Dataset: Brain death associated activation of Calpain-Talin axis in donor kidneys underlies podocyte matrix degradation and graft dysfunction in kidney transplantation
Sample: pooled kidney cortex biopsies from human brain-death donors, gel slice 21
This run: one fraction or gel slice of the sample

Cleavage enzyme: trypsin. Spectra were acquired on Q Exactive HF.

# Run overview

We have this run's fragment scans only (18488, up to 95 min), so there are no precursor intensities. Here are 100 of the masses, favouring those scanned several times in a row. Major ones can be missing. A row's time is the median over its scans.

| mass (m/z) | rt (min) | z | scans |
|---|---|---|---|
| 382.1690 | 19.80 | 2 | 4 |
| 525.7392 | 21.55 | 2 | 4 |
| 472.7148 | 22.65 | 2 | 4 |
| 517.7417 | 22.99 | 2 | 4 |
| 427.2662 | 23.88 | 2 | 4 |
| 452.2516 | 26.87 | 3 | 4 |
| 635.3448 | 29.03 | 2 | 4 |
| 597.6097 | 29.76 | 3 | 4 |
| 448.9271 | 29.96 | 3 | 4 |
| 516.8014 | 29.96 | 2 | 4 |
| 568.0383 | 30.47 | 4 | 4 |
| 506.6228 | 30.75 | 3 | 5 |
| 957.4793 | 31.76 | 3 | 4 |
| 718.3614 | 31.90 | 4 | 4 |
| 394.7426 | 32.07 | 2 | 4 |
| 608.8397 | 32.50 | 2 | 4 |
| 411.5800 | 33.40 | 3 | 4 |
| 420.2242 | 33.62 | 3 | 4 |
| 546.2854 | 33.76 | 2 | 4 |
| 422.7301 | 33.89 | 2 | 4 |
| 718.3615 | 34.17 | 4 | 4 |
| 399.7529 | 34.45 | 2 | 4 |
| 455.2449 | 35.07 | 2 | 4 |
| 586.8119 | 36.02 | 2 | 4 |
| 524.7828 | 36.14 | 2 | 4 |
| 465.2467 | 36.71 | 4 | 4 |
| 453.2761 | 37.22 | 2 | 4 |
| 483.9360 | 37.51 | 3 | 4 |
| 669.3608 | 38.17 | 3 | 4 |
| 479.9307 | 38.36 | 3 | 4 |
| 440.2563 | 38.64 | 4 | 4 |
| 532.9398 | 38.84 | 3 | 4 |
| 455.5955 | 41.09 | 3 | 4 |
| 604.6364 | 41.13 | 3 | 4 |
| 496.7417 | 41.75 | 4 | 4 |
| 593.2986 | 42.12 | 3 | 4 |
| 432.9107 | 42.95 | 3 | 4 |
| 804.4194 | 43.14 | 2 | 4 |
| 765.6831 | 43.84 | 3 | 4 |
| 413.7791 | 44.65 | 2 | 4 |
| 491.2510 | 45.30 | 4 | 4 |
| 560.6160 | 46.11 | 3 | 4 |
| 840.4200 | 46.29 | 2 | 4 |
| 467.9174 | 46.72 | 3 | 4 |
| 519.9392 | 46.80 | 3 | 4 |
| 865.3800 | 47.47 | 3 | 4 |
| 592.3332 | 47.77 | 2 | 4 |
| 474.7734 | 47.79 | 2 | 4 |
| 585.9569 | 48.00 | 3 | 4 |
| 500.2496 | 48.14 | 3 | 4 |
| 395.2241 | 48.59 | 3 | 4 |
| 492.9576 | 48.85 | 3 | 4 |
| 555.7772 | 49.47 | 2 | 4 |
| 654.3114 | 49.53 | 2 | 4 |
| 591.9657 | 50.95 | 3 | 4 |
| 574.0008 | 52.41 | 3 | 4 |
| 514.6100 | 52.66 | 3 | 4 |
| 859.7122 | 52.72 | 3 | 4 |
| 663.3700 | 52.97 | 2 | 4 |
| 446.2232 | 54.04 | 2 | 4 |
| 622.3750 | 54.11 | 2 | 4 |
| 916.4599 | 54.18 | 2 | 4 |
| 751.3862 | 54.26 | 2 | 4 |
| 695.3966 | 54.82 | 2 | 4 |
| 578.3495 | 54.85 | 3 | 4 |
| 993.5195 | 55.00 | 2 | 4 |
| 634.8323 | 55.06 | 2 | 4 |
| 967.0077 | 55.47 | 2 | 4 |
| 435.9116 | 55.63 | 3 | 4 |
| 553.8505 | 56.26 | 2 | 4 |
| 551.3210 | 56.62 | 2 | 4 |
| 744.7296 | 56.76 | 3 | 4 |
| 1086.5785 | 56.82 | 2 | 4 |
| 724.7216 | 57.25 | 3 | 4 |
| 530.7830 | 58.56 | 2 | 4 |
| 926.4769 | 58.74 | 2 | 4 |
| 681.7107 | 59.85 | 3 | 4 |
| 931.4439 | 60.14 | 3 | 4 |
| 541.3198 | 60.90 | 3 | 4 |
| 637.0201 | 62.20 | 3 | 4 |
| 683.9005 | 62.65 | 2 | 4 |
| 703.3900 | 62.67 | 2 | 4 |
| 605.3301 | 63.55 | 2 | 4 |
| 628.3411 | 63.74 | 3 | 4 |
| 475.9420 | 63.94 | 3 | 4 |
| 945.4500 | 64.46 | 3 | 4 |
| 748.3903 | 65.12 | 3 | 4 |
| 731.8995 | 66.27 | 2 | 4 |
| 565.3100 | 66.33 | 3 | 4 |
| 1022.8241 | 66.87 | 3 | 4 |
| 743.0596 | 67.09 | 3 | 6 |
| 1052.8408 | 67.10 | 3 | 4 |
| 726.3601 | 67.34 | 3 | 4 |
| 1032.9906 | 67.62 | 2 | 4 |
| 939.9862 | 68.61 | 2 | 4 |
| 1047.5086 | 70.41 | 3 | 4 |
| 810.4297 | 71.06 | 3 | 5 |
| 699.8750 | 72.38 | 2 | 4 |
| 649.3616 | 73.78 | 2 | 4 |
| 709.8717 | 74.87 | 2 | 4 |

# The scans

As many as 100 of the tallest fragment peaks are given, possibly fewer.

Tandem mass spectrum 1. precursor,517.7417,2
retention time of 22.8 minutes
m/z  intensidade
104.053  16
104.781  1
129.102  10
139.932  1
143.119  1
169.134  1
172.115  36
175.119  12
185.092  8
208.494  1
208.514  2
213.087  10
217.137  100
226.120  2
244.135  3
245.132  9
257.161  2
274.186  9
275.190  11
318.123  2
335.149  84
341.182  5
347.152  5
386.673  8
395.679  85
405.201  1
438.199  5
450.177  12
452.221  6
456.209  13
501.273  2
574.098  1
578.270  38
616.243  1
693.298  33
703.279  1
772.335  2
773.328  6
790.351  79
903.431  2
Marked peaks: 175.119 is y(1) +R, 335.149 is y(2) +C(+57.02), 450.177 is y(3) +D, 578.270 is y(4) +K, 693.298 is y(5) +D, 347.152 is y(5)^2+, 790.351 is y(6) +P, 395.679 is y(6)^2+, 903.431 is y(7) +L, 452.221 is y(7)^2+, 245.132 is b(2) +ML, 318.123 is y(2)-17, 772.335 is y(6)-18, 773.328 is y(6)-17, 386.673 is y(6)-18^2+, 217.137 is a(2), 185.092 is int. PD-28, 213.087 is int. PD, 341.182 is int. PDK, 456.209 is int. PDKD, 616.243 is int. PDKDC(+57.02), 104.053 is imm M
Best match: MLPDKDC(+57.02)R - high, 99%
From: Cofilin-1 (CFL1, P23528)

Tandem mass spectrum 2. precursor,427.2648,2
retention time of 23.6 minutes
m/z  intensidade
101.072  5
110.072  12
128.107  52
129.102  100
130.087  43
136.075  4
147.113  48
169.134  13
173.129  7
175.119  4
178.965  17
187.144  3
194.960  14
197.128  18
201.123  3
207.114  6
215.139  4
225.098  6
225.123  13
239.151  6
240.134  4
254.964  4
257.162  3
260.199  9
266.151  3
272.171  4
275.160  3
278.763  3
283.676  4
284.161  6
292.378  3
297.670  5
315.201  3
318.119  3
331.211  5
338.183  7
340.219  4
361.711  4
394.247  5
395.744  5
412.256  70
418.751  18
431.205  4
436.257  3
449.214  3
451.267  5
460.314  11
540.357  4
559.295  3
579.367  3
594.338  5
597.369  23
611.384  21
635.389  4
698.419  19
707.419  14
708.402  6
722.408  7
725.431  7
Marked peaks: 147.113 is y(1) +K, 260.199 is y(2) +L, 460.314 is y(4) +SL, 597.369 is y(5) +H, 725.431 is y(6) +Q, 257.162 is b(2) +KQ, 594.338 is b(5) +HSL, 297.670 is b(5)^2+, 707.419 is b(6) +L, 129.102 is y(1)-18, 130.087 is y(1)-17, 579.367 is y(5)-18, 708.402 is y(6)-17, 239.151 is b(2)-18, 240.134 is b(2)-17, 418.751 is precursor-17^2+, 338.183 is int. HSL, 451.267 is int. HSLL, 101.072 is imm Q, 110.072 is imm H
Best match: KQHSLLK - high, 98%
From: Small ribosomal subunit protein uS19 (RPS15, P62841)

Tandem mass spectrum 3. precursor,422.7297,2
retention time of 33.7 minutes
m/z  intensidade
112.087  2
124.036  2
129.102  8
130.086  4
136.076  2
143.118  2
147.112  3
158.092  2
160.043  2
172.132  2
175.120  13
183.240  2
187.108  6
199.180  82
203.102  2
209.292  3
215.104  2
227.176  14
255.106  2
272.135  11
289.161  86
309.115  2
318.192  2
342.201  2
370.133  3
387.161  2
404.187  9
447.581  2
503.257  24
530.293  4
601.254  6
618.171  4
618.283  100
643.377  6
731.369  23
Marked peaks: 175.120 is y(1) +R, 289.161 is y(2) +N, 404.187 is y(3) +D, 503.257 is y(4) +V, 618.283 is y(5) +D, 731.369 is y(6) +L, 227.176 is b(2) +LL, 342.201 is b(3) +D, 158.092 is y(1)-17, 272.135 is y(2)-17, 387.161 is y(3)-17, 601.254 is y(5)-17, 199.180 is a(2), 187.108 is int. DV-28, 215.104 is int. DV, 112.087 is imm R-17
Best match: LLDVDNR - high, 99%
From: Cytochrome c oxidase subunit 2 (MT-CO2, P00403)

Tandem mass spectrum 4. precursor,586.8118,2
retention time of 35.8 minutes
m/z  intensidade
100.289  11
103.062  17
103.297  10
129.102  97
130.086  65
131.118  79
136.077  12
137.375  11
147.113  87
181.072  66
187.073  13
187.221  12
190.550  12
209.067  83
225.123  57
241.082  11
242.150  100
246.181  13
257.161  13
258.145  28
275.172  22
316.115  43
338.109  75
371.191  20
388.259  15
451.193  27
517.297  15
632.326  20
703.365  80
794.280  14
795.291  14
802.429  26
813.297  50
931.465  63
Marked peaks: 147.113 is y(1) +K, 275.172 is y(2) +Q, 388.259 is y(3) +L, 517.297 is y(4) +E, 632.326 is y(5) +D, 703.365 is y(6) +A, 802.429 is y(7) +V, 931.465 is y(8) +E, 242.150 is b(2) +IQ, 371.191 is b(3) +E, 129.102 is y(1)-18, 130.086 is y(1)-17, 257.161 is y(2)-18, 258.145 is y(2)-17, 225.123 is b(2)-17, 187.073 is int. AD, 316.115 is int. ADE
Best match: IQEVADELQK - high, 99%
From: ADP-ribosylation factor 4 (ARF4, P18085)

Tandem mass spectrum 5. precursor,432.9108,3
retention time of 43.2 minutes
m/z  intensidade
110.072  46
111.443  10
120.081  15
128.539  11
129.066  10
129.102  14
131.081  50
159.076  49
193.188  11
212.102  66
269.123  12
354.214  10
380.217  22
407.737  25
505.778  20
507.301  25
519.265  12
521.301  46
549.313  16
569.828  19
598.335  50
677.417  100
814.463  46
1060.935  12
Marked peaks: 507.301 is y(4), 677.417 is y(6) +GL, 814.463 is y(7) +H, 407.737 is y(7)^2+, 521.301 is y(9)^2+ +NL, 569.828 is y(10)^2+ +P, 598.335 is y(11)^2+ +G, 159.076 is b(2) +TG, 129.102 is y(1)-18, 131.081 is a(2), 212.102 is int. PN, 269.123 is int. GPN, 519.265 is int. PNLHG, 110.072 is imm H, 120.081 is imm F
Best match: TGPNLHGLFGRK - high, 99%
From: Cytochrome c (CYCS, P99999)

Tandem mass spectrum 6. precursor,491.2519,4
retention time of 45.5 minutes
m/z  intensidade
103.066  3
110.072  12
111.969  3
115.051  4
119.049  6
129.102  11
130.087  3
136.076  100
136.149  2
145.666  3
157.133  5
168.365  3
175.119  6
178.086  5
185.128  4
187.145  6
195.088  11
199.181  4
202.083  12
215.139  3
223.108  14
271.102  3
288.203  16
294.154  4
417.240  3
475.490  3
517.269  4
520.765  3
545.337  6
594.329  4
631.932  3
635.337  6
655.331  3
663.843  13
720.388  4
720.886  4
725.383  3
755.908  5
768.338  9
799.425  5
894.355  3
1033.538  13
Marked peaks: 175.119 is y(1) +R, 288.203 is y(2) +L, 417.240 is y(3) +E, 545.337 is y(4) +K, 1033.538 is y(8), 517.269 is y(8)^2+, 635.337 is y(10)^2+ +HV, 663.843 is y(11)^2+ +G, 720.388 is y(12)^2+ +L, 755.908 is y(13)^2+ +A, 799.425 is y(14)^2+ +S, 655.331 is y(11)-17^2+, 223.108 is a(2), 157.133 is int. AL-28, 185.128 is int. AL, 187.145 is int. TI-28, 195.088 is int. GH, 202.083 is int. SN, 215.139 is int. TI, 294.154 is int. GHV, 110.072 is imm H, 136.076 is imm Y, 720.886 is y(12)^2+ M+1
Best match: YSNSALGHVNC(+57.02)TIKELR - high, 99%
From: Reticulon-4 (RTN4, Q9NQC3)

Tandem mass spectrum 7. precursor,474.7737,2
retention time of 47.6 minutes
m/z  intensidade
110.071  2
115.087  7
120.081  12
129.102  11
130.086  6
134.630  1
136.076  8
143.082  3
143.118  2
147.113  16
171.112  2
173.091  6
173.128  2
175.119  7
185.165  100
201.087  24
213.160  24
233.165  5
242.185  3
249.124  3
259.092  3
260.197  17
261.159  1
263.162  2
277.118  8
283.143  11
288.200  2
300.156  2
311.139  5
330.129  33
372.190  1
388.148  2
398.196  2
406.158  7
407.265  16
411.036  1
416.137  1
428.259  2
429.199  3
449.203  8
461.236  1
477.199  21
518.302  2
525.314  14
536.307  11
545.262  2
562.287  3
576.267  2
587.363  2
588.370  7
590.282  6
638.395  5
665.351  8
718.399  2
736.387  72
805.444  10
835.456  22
Marked peaks: 147.113 is y(1) +K, 260.197 is y(2) +L, 407.265 is y(3) +F, 536.307 is y(4) +E, 665.351 is y(5) +E, 736.387 is y(6) +A, 835.456 is y(7) +V, 213.160 is b(2) +IV, 129.102 is y(1)-18, 130.086 is y(1)-17, 242.185 is y(2)-18, 518.302 is y(4)-18, 185.165 is a(2), 143.118 is int. VA-28, 171.112 is int. VA, 173.091 is int. AE-28, 201.087 is int. AE, 233.165 is int. FL-28, 249.124 is int. EF-28, 259.092 is int. EE, 261.159 is int. FL, 277.118 is int. EF, 300.156 is int. VAE, 330.129 is int. AEE, 388.148 is int. EEF-18, 406.158 is int. EEF, 429.199 is int. VAEE, 477.199 is int. AEEF, 120.081 is imm F
Best match: IVAEEFLK - high, 99%
From: Actin-related protein 2/3 complex subunit 4 (ARPC4, P59998)

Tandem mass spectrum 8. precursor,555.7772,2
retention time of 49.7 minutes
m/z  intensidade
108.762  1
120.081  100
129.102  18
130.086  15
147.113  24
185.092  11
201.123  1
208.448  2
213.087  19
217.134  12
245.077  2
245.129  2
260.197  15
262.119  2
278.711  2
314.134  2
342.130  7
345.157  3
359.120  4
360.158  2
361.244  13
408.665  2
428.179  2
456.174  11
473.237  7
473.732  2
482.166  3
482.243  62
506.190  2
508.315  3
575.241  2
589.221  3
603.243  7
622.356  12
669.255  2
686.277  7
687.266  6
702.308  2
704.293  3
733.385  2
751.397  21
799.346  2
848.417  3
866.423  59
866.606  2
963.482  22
Marked peaks: 147.113 is y(1) +K, 260.197 is y(2) +L, 361.244 is y(3) +T, 508.315 is y(4) +F, 622.356 is y(5) +N, 751.397 is y(6) +E, 866.423 is y(7) +D, 963.482 is y(8) +P, 482.243 is y(8)^2+, 245.129 is b(2) +FP, 360.158 is b(3) +D, 603.243 is b(5) +EN, 129.102 is y(1)-18, 130.086 is y(1)-17, 733.385 is y(6)-18, 848.417 is y(7)-18, 473.237 is y(8)-18^2+, 473.732 is y(8)-17^2+, 217.134 is a(2), 185.092 is int. PD-28, 213.087 is int. PD, 245.077 is int. DE, 262.119 is int. NF, 342.130 is int. PDE, 359.120 is int. DEN, 456.174 is int. PDEN, 506.190 is int. DENF, 704.293 is int. PDENFT, 120.081 is imm F
Best match: FPDENFTLK - high, 99%
From: Peptidyl-prolyl cis-trans isomerase F, mitochondrial (PPIF, P30405)

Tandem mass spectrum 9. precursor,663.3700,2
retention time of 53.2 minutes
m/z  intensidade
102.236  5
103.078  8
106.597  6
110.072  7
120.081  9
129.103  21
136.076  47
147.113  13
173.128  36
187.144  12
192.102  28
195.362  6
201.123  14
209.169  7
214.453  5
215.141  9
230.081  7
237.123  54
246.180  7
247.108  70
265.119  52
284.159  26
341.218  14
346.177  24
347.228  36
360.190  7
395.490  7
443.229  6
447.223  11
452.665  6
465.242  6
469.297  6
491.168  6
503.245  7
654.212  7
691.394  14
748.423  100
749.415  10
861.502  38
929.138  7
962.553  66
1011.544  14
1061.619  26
Marked peaks: 147.113 is y(1) +K, 246.180 is y(2) +V, 347.228 is y(3) +T, 691.394 is y(7), 748.423 is y(8) +G, 861.502 is y(9) +L, 962.553 is y(10) +T, 1061.619 is y(11) +V, 265.119 is b(2) +YT, 465.242 is b(4) +VT, 129.103 is y(1)-18, 247.108 is b(2)-18, 346.177 is b(3)-18, 447.223 is b(4)-18, 237.123 is a(2), 173.128 is int. TV-28, 187.144 is int. TL-28, 201.123 is int. TV, 215.141 is int. TL, 136.076 is imm Y
Best match: YTVTLGGTSVTVK - high, 99%
From: Protein FAM210A (FAM210A, Q96ND0)

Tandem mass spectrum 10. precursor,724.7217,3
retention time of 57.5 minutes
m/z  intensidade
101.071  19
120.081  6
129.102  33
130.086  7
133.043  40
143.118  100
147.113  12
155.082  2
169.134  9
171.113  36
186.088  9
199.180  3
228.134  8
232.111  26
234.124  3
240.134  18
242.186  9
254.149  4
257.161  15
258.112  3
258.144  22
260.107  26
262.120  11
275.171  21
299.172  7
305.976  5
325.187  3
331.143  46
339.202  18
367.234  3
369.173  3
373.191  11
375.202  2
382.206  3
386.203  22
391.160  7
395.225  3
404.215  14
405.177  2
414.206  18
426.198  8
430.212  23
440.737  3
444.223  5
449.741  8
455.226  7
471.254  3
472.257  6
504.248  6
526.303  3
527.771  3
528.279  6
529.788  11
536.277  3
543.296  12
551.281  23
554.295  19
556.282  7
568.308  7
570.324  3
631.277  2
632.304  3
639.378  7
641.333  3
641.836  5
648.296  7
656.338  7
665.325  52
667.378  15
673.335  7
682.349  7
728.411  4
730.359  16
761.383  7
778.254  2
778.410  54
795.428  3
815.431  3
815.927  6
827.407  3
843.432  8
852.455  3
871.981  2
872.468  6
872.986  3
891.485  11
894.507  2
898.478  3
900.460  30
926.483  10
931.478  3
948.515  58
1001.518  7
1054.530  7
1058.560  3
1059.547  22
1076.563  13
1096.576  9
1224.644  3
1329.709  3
Marked peaks: 147.113 is y(1) +K, 275.171 is y(2) +Q, 404.215 is y(3) +E, 551.281 is y(4) +F, 665.325 is y(5) +N, 778.410 is y(6) +I, 891.485 is y(7) +I, 948.515 is y(8) +G, 1076.563 is y(9) +Q, 1329.709 is y(12) +GPV, 815.431 is y(15)^2+ +KGD, 871.981 is y(16)^2+ +L, 1001.518 is y(18)^2+ +C(+57.02)V, 171.113 is b(2) +AV, 331.143 is b(3) +C(+57.02), 430.212 is b(4) +V, 543.296 is b(5) +L, 728.411 is b(7) +KG, 843.432 is b(8) +D, 900.460 is b(9) +G, 1096.576 is b(11) +PV, 1224.644 is b(12) +Q, 641.333 is b(13)^2+ +G, 129.102 is y(1)-18, 130.086 is y(1)-17, 257.161 is y(2)-18, 258.144 is y(2)-17, 386.203 is y(3)-18, 648.296 is y(5)-17, 761.383 is y(6)-17, 931.478 is y(8)-17, 1058.560 is y(9)-18, 1059.547 is y(9)-17, 529.788 is y(9)-18^2+, 143.118 is a(2), 872.468 is a(9), 155.082 is int. GP, 186.088 is int. QG, 228.134 is int. VQ, 232.111 is int. VC(+57.02)-28, 234.124 is int. NF-28, 242.186 is int. LK, 254.149 is int. GPV, 260.107 is int. VC(+57.02), 262.120 is int. NF, 299.172 is int. QGI, 325.187 is int. PVQ, 369.173 is int. DGPV, 373.191 is int. C(+57.02)VL, 375.202 is int. INF, 382.206 is int. GPVQ, 391.160 is int. NFE, 405.177 is int. FEQ, 472.257 is int. VC(+57.02)VL, 504.248 is int. INFE, 101.071 is imm Q, 120.081 is imm F, 133.043 is imm C(cam), 815.927 is y(15)^2+ M+1
Best match: AVC(+57.02)VLKGDGPVQGIINFEQK - high, 99%
From: Superoxide dismutase [Cu-Zn] (SOD1, P00441)

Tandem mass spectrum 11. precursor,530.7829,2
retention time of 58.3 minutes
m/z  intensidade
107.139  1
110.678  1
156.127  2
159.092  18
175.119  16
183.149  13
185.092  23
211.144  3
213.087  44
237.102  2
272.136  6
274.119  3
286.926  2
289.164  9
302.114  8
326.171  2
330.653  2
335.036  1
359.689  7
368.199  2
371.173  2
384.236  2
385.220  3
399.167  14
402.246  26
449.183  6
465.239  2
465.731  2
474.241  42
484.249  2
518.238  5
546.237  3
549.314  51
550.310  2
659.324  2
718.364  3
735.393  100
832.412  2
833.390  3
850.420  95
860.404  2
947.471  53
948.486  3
Marked peaks: 175.119 is y(1) +R, 289.164 is y(2) +N, 402.246 is y(3) +L, 549.314 is y(4) +F, 735.393 is y(5) +W, 368.199 is y(5)^2+, 850.420 is y(6) +D, 947.471 is y(7) +P, 474.241 is y(7)^2+, 211.144 is b(2) +IP, 326.171 is b(3) +D, 659.324 is b(5) +WF, 272.136 is y(2)-17, 384.236 is y(3)-18, 385.220 is y(3)-17, 718.364 is y(5)-17, 359.689 is y(5)-17^2+, 832.412 is y(6)-18, 833.390 is y(6)-17, 465.239 is y(7)-18^2+, 465.731 is y(7)-17^2+, 183.149 is a(2), 185.092 is int. PD-28, 213.087 is int. PD, 274.119 is int. DW-28, 302.114 is int. DW, 399.167 is int. PDW, 449.183 is int. DWF, 546.237 is int. PDWF, 159.092 is imm W
Best match: IPDWFLNR - high, 99%
From: Small ribosomal subunit protein uS13 (RPS18, P62269)

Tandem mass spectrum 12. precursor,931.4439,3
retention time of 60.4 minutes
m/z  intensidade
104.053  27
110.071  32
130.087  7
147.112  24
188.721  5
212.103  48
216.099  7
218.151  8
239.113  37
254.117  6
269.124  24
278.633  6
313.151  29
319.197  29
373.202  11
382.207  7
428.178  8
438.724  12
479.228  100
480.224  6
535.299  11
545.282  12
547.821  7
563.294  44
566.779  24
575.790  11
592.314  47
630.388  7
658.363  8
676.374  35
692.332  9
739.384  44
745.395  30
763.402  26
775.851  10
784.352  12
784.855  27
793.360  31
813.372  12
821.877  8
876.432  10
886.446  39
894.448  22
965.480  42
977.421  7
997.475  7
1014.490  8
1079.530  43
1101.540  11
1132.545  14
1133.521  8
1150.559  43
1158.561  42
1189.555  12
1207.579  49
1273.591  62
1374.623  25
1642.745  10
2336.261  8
Marked peaks: 147.112 is y(1) +K, 218.151 is y(2) +A, 319.197 is y(3) +T, 479.228 is y(4) +C(+57.02), 592.314 is y(5) +I, 739.384 is y(6) +F, 886.446 is y(7) +F, 1014.490 is y(8) +Q, 1101.540 is y(9) +S, 1158.561 is y(10) +G, 1273.591 is y(11) +N(+0.98), 1374.623 is y(12) +T, 793.360 is y(14)^2+ +PN, 1642.745 is y(15) +G, 821.877 is y(15)^2+, 239.113 is b(2) +HT, 563.294 is b(6), 676.374 is b(7) +L, 763.402 is b(8) +S, 382.207 is b(8)^2+, 894.448 is b(9) +M, 965.480 is b(10) +A, 1079.530 is b(11) +N, 1150.559 is b(12) +A, 575.790 is b(12)^2+, 1207.579 is b(13) +G, 130.087 is y(1)-17, 997.475 is y(8)-17, 784.352 is y(14)-18^2+, 784.855 is y(14)-17^2+, 813.372 is y(15)-17^2+, 545.282 is b(6)-18, 658.363 is b(7)-18, 745.395 is b(8)-18, 373.202 is b(8)-18^2+, 876.432 is b(9)-18, 438.724 is b(9)-18^2+, 1132.545 is b(12)-18, 1133.521 is b(12)-17, 566.779 is b(12)-18^2+, 1189.555 is b(13)-18, 535.299 is a(6), 212.103 is int. PN, 216.099 is int. NT, 269.124 is int. GPN, 313.151 is int. PNT, 428.178 is int. PNTN(+0.98), 104.053 is imm M, 110.071 is imm H
Best match: HTGPGILSMANAGPNTN(+0.98)GSQFFIC(+57.02)TAK - high, 99%
From: Peptidyl-prolyl cis-trans isomerase A (PPIA, P62937)

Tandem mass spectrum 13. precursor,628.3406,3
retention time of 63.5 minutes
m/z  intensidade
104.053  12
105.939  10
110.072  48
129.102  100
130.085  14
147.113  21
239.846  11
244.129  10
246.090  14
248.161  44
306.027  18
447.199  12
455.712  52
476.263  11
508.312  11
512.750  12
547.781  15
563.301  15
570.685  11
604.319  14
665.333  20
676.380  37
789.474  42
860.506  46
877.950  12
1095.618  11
Marked peaks: 147.113 is y(1) +K, 248.161 is y(2) +T, 476.263 is y(4) +DL, 563.301 is y(5) +S, 676.380 is y(6) +L, 789.474 is y(7) +L, 860.506 is y(8) +A, 877.950 is y(17)^2+, 244.129 is b(2) +KN(+0.98), 665.333 is b(7), 455.712 is b(9)^2+ +MN, 547.781 is b(11)^2+ +IA, 604.319 is b(12)^2+ +L, 129.102 is y(1)-18, 130.085 is y(1)-17, 447.199 is b(9)-17^2+, 246.090 is int. MN, 104.053 is imm M, 110.072 is imm H
Best match: KN(+0.98)GGLGHMNIALLSDLTK - fairly high, 95%
From: Thioredoxin-dependent peroxide reductase, mitochondrial (PRDX3, P30048)

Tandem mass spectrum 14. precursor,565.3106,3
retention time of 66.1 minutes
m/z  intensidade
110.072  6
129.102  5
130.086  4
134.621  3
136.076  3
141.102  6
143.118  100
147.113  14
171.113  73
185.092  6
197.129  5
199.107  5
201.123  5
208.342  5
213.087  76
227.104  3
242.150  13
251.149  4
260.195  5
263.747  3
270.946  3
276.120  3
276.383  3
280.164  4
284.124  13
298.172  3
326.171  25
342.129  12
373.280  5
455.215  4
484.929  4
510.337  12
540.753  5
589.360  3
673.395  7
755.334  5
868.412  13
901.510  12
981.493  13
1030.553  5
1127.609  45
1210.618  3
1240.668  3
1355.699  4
Marked peaks: 147.113 is y(1) +K, 260.195 is y(2) +I, 373.280 is y(3) +L, 510.337 is y(4) +H, 673.395 is y(5) +Y, 901.510 is y(7) +DL, 1030.553 is y(8) +E, 1127.609 is y(9) +P, 1355.699 is y(11) +DL, 484.929 is y(12)^3+ +P, 171.113 is b(2) +GL, 242.150 is b(3) +A, 129.102 is y(1)-18, 130.086 is y(1)-17, 143.118 is a(2), 185.092 is int. PD-28, 199.107 is int. PE-28, 213.087 is int. PD, 227.104 is int. PE, 251.149 is int. HL, 284.124 is int. APD, 326.171 is int. PDL, 342.129 is int. PED, 455.215 is int. DLPE, 755.334 is int. PEDLYH, 110.072 is imm H, 136.076 is imm Y
Best match: GLAPDLPEDLYHLIK - high, 99%
From: Small ribosomal subunit protein uS15 (RPS13, P62277)

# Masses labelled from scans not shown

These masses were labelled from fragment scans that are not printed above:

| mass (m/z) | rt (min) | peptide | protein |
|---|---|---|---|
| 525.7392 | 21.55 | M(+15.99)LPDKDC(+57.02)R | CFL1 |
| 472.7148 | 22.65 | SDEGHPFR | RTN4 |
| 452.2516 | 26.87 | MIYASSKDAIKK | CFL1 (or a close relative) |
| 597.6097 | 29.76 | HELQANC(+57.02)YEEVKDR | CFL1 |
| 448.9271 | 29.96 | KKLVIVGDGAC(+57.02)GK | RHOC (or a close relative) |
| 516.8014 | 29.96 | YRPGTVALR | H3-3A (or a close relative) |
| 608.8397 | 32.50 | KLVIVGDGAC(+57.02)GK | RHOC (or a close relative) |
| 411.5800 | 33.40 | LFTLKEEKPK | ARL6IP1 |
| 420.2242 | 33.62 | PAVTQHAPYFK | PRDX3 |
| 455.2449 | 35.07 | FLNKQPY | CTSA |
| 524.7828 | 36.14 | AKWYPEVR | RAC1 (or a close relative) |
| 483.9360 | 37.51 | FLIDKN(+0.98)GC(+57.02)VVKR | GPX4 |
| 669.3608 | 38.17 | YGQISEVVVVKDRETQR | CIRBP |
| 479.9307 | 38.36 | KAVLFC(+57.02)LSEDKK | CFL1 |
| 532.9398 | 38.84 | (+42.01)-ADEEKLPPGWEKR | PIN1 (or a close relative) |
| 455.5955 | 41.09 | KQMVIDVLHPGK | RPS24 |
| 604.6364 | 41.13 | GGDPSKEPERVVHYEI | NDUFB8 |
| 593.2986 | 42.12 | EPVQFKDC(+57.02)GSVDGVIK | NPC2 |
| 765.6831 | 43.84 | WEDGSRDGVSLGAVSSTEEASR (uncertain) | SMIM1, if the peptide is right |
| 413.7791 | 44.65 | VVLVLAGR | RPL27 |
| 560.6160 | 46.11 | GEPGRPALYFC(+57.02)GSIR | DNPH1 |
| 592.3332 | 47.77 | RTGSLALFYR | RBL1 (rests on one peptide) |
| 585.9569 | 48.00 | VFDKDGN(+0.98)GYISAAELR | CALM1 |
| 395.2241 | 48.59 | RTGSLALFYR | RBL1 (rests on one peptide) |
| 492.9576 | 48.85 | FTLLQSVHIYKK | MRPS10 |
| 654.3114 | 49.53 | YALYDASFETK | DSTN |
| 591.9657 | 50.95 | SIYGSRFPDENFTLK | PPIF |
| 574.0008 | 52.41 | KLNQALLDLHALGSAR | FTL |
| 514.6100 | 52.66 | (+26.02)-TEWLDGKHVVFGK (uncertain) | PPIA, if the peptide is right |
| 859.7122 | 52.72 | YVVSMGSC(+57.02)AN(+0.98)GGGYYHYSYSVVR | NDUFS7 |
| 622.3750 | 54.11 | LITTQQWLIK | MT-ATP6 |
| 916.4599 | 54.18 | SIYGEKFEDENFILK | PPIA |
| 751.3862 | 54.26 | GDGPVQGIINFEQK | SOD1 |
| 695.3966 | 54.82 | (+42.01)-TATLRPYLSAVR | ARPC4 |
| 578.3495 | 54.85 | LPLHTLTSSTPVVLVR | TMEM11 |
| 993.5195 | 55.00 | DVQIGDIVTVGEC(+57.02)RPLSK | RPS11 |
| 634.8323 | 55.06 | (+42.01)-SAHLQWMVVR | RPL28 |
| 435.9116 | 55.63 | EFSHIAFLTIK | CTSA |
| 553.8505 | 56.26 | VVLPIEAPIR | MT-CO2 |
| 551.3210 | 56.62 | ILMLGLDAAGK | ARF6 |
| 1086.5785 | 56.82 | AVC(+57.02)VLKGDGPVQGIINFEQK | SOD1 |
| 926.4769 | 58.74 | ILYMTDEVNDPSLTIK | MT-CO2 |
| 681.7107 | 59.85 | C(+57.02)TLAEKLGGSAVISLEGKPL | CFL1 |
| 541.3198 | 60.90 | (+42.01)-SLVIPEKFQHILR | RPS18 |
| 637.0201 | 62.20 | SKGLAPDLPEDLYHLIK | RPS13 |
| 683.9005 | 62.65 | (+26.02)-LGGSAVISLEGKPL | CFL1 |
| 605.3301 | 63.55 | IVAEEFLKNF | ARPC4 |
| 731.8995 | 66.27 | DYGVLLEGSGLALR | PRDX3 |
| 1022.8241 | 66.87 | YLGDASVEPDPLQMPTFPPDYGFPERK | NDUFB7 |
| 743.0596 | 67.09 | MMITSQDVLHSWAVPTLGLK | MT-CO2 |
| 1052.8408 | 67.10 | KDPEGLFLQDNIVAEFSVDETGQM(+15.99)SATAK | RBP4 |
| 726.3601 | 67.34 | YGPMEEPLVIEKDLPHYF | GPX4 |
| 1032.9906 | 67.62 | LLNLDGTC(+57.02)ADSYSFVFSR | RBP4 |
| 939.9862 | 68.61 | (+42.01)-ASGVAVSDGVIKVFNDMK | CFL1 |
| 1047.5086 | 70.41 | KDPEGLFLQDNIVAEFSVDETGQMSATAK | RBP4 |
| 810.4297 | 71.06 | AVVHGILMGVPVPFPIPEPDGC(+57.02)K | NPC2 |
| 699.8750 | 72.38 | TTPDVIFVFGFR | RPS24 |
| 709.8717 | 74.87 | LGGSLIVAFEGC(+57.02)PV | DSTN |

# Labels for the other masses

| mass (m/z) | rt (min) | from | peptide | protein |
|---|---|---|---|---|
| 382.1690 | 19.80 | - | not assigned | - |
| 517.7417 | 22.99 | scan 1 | MLPDKDC(+57.02)R | CFL1 |
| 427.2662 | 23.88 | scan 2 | KQHSLLK | RPS15 |
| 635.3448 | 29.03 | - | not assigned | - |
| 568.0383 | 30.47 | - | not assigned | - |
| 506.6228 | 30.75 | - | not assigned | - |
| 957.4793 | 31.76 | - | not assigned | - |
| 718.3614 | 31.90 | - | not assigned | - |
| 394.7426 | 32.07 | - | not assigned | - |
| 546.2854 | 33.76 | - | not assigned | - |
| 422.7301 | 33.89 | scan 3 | LLDVDNR | MT-CO2 |
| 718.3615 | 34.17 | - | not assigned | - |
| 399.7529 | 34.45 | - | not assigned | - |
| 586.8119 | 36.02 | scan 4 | IQEVADELQK | ARF4 |
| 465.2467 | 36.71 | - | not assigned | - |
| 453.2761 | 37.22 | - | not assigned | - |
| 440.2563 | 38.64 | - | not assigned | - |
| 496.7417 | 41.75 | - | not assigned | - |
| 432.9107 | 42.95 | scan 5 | TGPNLHGLFGRK | CYCS |
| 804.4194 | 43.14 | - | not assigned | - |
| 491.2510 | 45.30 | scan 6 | YSNSALGHVNC(+57.02)TIKELR | RTN4 |
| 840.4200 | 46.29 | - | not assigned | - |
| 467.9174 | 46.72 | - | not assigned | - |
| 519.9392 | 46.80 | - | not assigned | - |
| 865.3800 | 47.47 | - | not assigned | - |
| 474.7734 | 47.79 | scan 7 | IVAEEFLK | ARPC4 |
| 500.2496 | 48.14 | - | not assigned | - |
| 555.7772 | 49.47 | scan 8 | FPDENFTLK | PPIF |
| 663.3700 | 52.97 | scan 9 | YTVTLGGTSVTVK | FAM210A |
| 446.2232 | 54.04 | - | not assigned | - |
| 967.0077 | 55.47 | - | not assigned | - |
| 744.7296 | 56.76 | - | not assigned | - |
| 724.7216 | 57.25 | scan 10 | AVC(+57.02)VLKGDGPVQGIINFEQK | SOD1 |
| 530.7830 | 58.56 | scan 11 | IPDWFLNR | RPS18 |
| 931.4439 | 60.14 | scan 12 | HTGPGILSMANAGPNTN(+0.98)GSQFFIC(+57.02)TAK | PPIA |
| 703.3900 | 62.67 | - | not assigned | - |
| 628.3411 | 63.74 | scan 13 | KN(+0.98)GGLGHMNIALLSDLTK | PRDX3 |
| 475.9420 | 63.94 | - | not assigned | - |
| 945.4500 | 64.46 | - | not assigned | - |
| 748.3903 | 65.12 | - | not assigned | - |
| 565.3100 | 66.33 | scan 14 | GLAPDLPEDLYHLIK | RPS13 |
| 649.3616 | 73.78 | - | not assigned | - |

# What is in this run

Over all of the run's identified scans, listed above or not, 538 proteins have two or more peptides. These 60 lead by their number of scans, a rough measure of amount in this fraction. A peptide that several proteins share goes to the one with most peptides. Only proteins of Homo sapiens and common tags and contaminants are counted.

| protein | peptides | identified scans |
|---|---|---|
| Cofilin-1 (CFL1, P23528) | 29 | 135 |
| Peptidyl-prolyl cis-trans isomerase A (PPIA, P62937) | 14 | 132 |
| ADP-ribosylation factor 1 (ARF1, P84077) (or a close relative) | 15 | 80 |
| Superoxide dismutase [Cu-Zn] (SOD1, P00441) | 15 | 79 |
| Myosin regulatory light chain 12A (MYL12A, P19105) (or a close relative) | 14 | 62 |
| Retinol-binding protein 4 (RBP4, P02753) | 17 | 59 |
| Reticulon-4 (RTN4, Q9NQC3) | 9 | 51 |
| Cytochrome c oxidase subunit 2 (MT-CO2, P00403) | 6 | 45 |
| Actin-related protein 2/3 complex subunit 4 (ARPC4, P59998) | 18 | 44 |
| Small ribosomal subunit protein eS10 (RPS10, P46783) | 16 | 44 |
| Rho-related GTP-binding protein RhoC (RHOC, P08134) | 16 | 44 |
| Small ribosomal subunit protein uS13 (RPS18, P62269) | 25 | 43 |
| Small ribosomal subunit protein uS15 (RPS13, P62277) | 16 | 43 |
| Transmembrane emp24 domain-containing protein 10 (TMED10, P49755) | 16 | 42 |
| Small ribosomal subunit protein eS17 (RPS17, P08708) | 15 | 41 |
| Thioredoxin-dependent peroxide reductase, mitochondrial (PRDX3, P30048) | 13 | 41 |
| 5-hydroxymethyl-dUMP N-hydrolase (DNPH1, O43598) | 10 | 41 |
| Destrin (DSTN, P60981) | 16 | 40 |
| Peptidyl-prolyl cis-trans isomerase F, mitochondrial (PPIF, P30405) | 12 | 38 |
| Histone H1.4 (H1-4, P10412) | 21 | 36 |
| Eukaryotic translation initiation factor 5A-1 (EIF5A, P63241) | 15 | 36 |
| Large ribosomal subunit protein eL28 (RPL28, P46779) | 16 | 35 |
| Small ribosomal subunit protein uS17 (RPS11, P62280) | 15 | 34 |
| Phospholipid hydroperoxide glutathione peroxidase GPX4 (GPX4, P36969) | 14 | 34 |
| Receptor expression-enhancing protein 5 (REEP5, Q00765) | 17 | 33 |
| NPC intracellular cholesterol transporter 2 (NPC2, P61916) | 15 | 32 |
| Large ribosomal subunit protein uL11 (RPL12, P30050) | 10 | 31 |
| Transforming protein RhoA (RHOA, P61586) | 8 | 31 |
| Dual specificity protein phosphatase 3 (DUSP3, P51452) | 11 | 30 |
| Cold-inducible RNA-binding protein (CIRBP, Q14011) | 12 | 28 |
| Calmodulin-1 (CALM1, P0DP23) | 10 | 28 |
| Sorting nexin-3 (SNX3, O60493) | 16 | 27 |
| Haptoglobin (HP, P00738) | 13 | 27 |
| NADH dehydrogenase [ubiquinone] iron-sulfur protein 7, mitochondrial (NDUFS7, O75251) | 11 | 26 |
| S-phase kinase-associated protein 1 (SKP1, P63208) | 15 | 25 |
| Large ribosomal subunit protein eL27 (RPL27, P61353) | 13 | 25 |
| NADH dehydrogenase [ubiquinone] 1 alpha subcomplex subunit 8 (NDUFA8, P51970) | 8 | 25 |
| Nucleoside diphosphate kinase 3 (NME3, Q13232) | 15 | 24 |
| Histone H2B type 1-D (H2BC5, P58876) (or a close relative) | 9 | 24 |
| Ras-related C3 botulinum toxin substrate 1 (RAC1, P63000) | 10 | 23 |
| Small ribosomal subunit protein eS24 (RPS24, P62847) | 9 | 23 |
| Cofilin-2 (CFL2, Q9Y281) | 12 | 22 |
| Sorcin (SRI, P30626) | 12 | 22 |
| ATP synthase F(1) complex subunit alpha, mitochondrial (ATP5F1A, P25705) | 17 | 21 |
| N-acetyltransferase 8 (NAT8, Q9UHE5) | 12 | 21 |
| Programmed cell death protein 6 (PDCD6, O75340) | 11 | 21 |
| Cytochrome c (CYCS, P99999) | 12 | 20 |
| Ganglioside GM2 activator (GM2A, P17900) | 9 | 20 |
| Nucleoside diphosphate kinase B (NME2, P22392) (or a close relative) | 9 | 20 |
| Actin-related protein 2/3 complex subunit 3 (ARPC3, O15145) | 13 | 19 |
| Endothelial differentiation-related factor 1 (EDF1, O60869) | 11 | 19 |
| Large ribosomal subunit protein uL24 (RPL26, P61254) (or a close relative) | 11 | 19 |
| Histone H4 (H4C1, P62805) | 9 | 19 |
| Lysosomal protective protein (CTSA, P10619) | 6 | 19 |
| Protein canopy homolog 2 (CNPY2, Q9Y2B0) | 13 | 18 |
| NADH dehydrogenase [ubiquinone] iron-sulfur protein 4, mitochondrial (NDUFS4, O43181) | 11 | 18 |
| Sorting nexin-12 (SNX12, Q9UMY4) | 9 | 18 |
| Histone H3.3 (H3-3A, P84243) | 8 | 18 |
| Keratin, type II cytoskeletal 1 (KRT1, P04264), a common contaminant | 15 | 17 |
| Actin, cytoplasmic 2 (ACTG1, P63261) | 12 | 17 |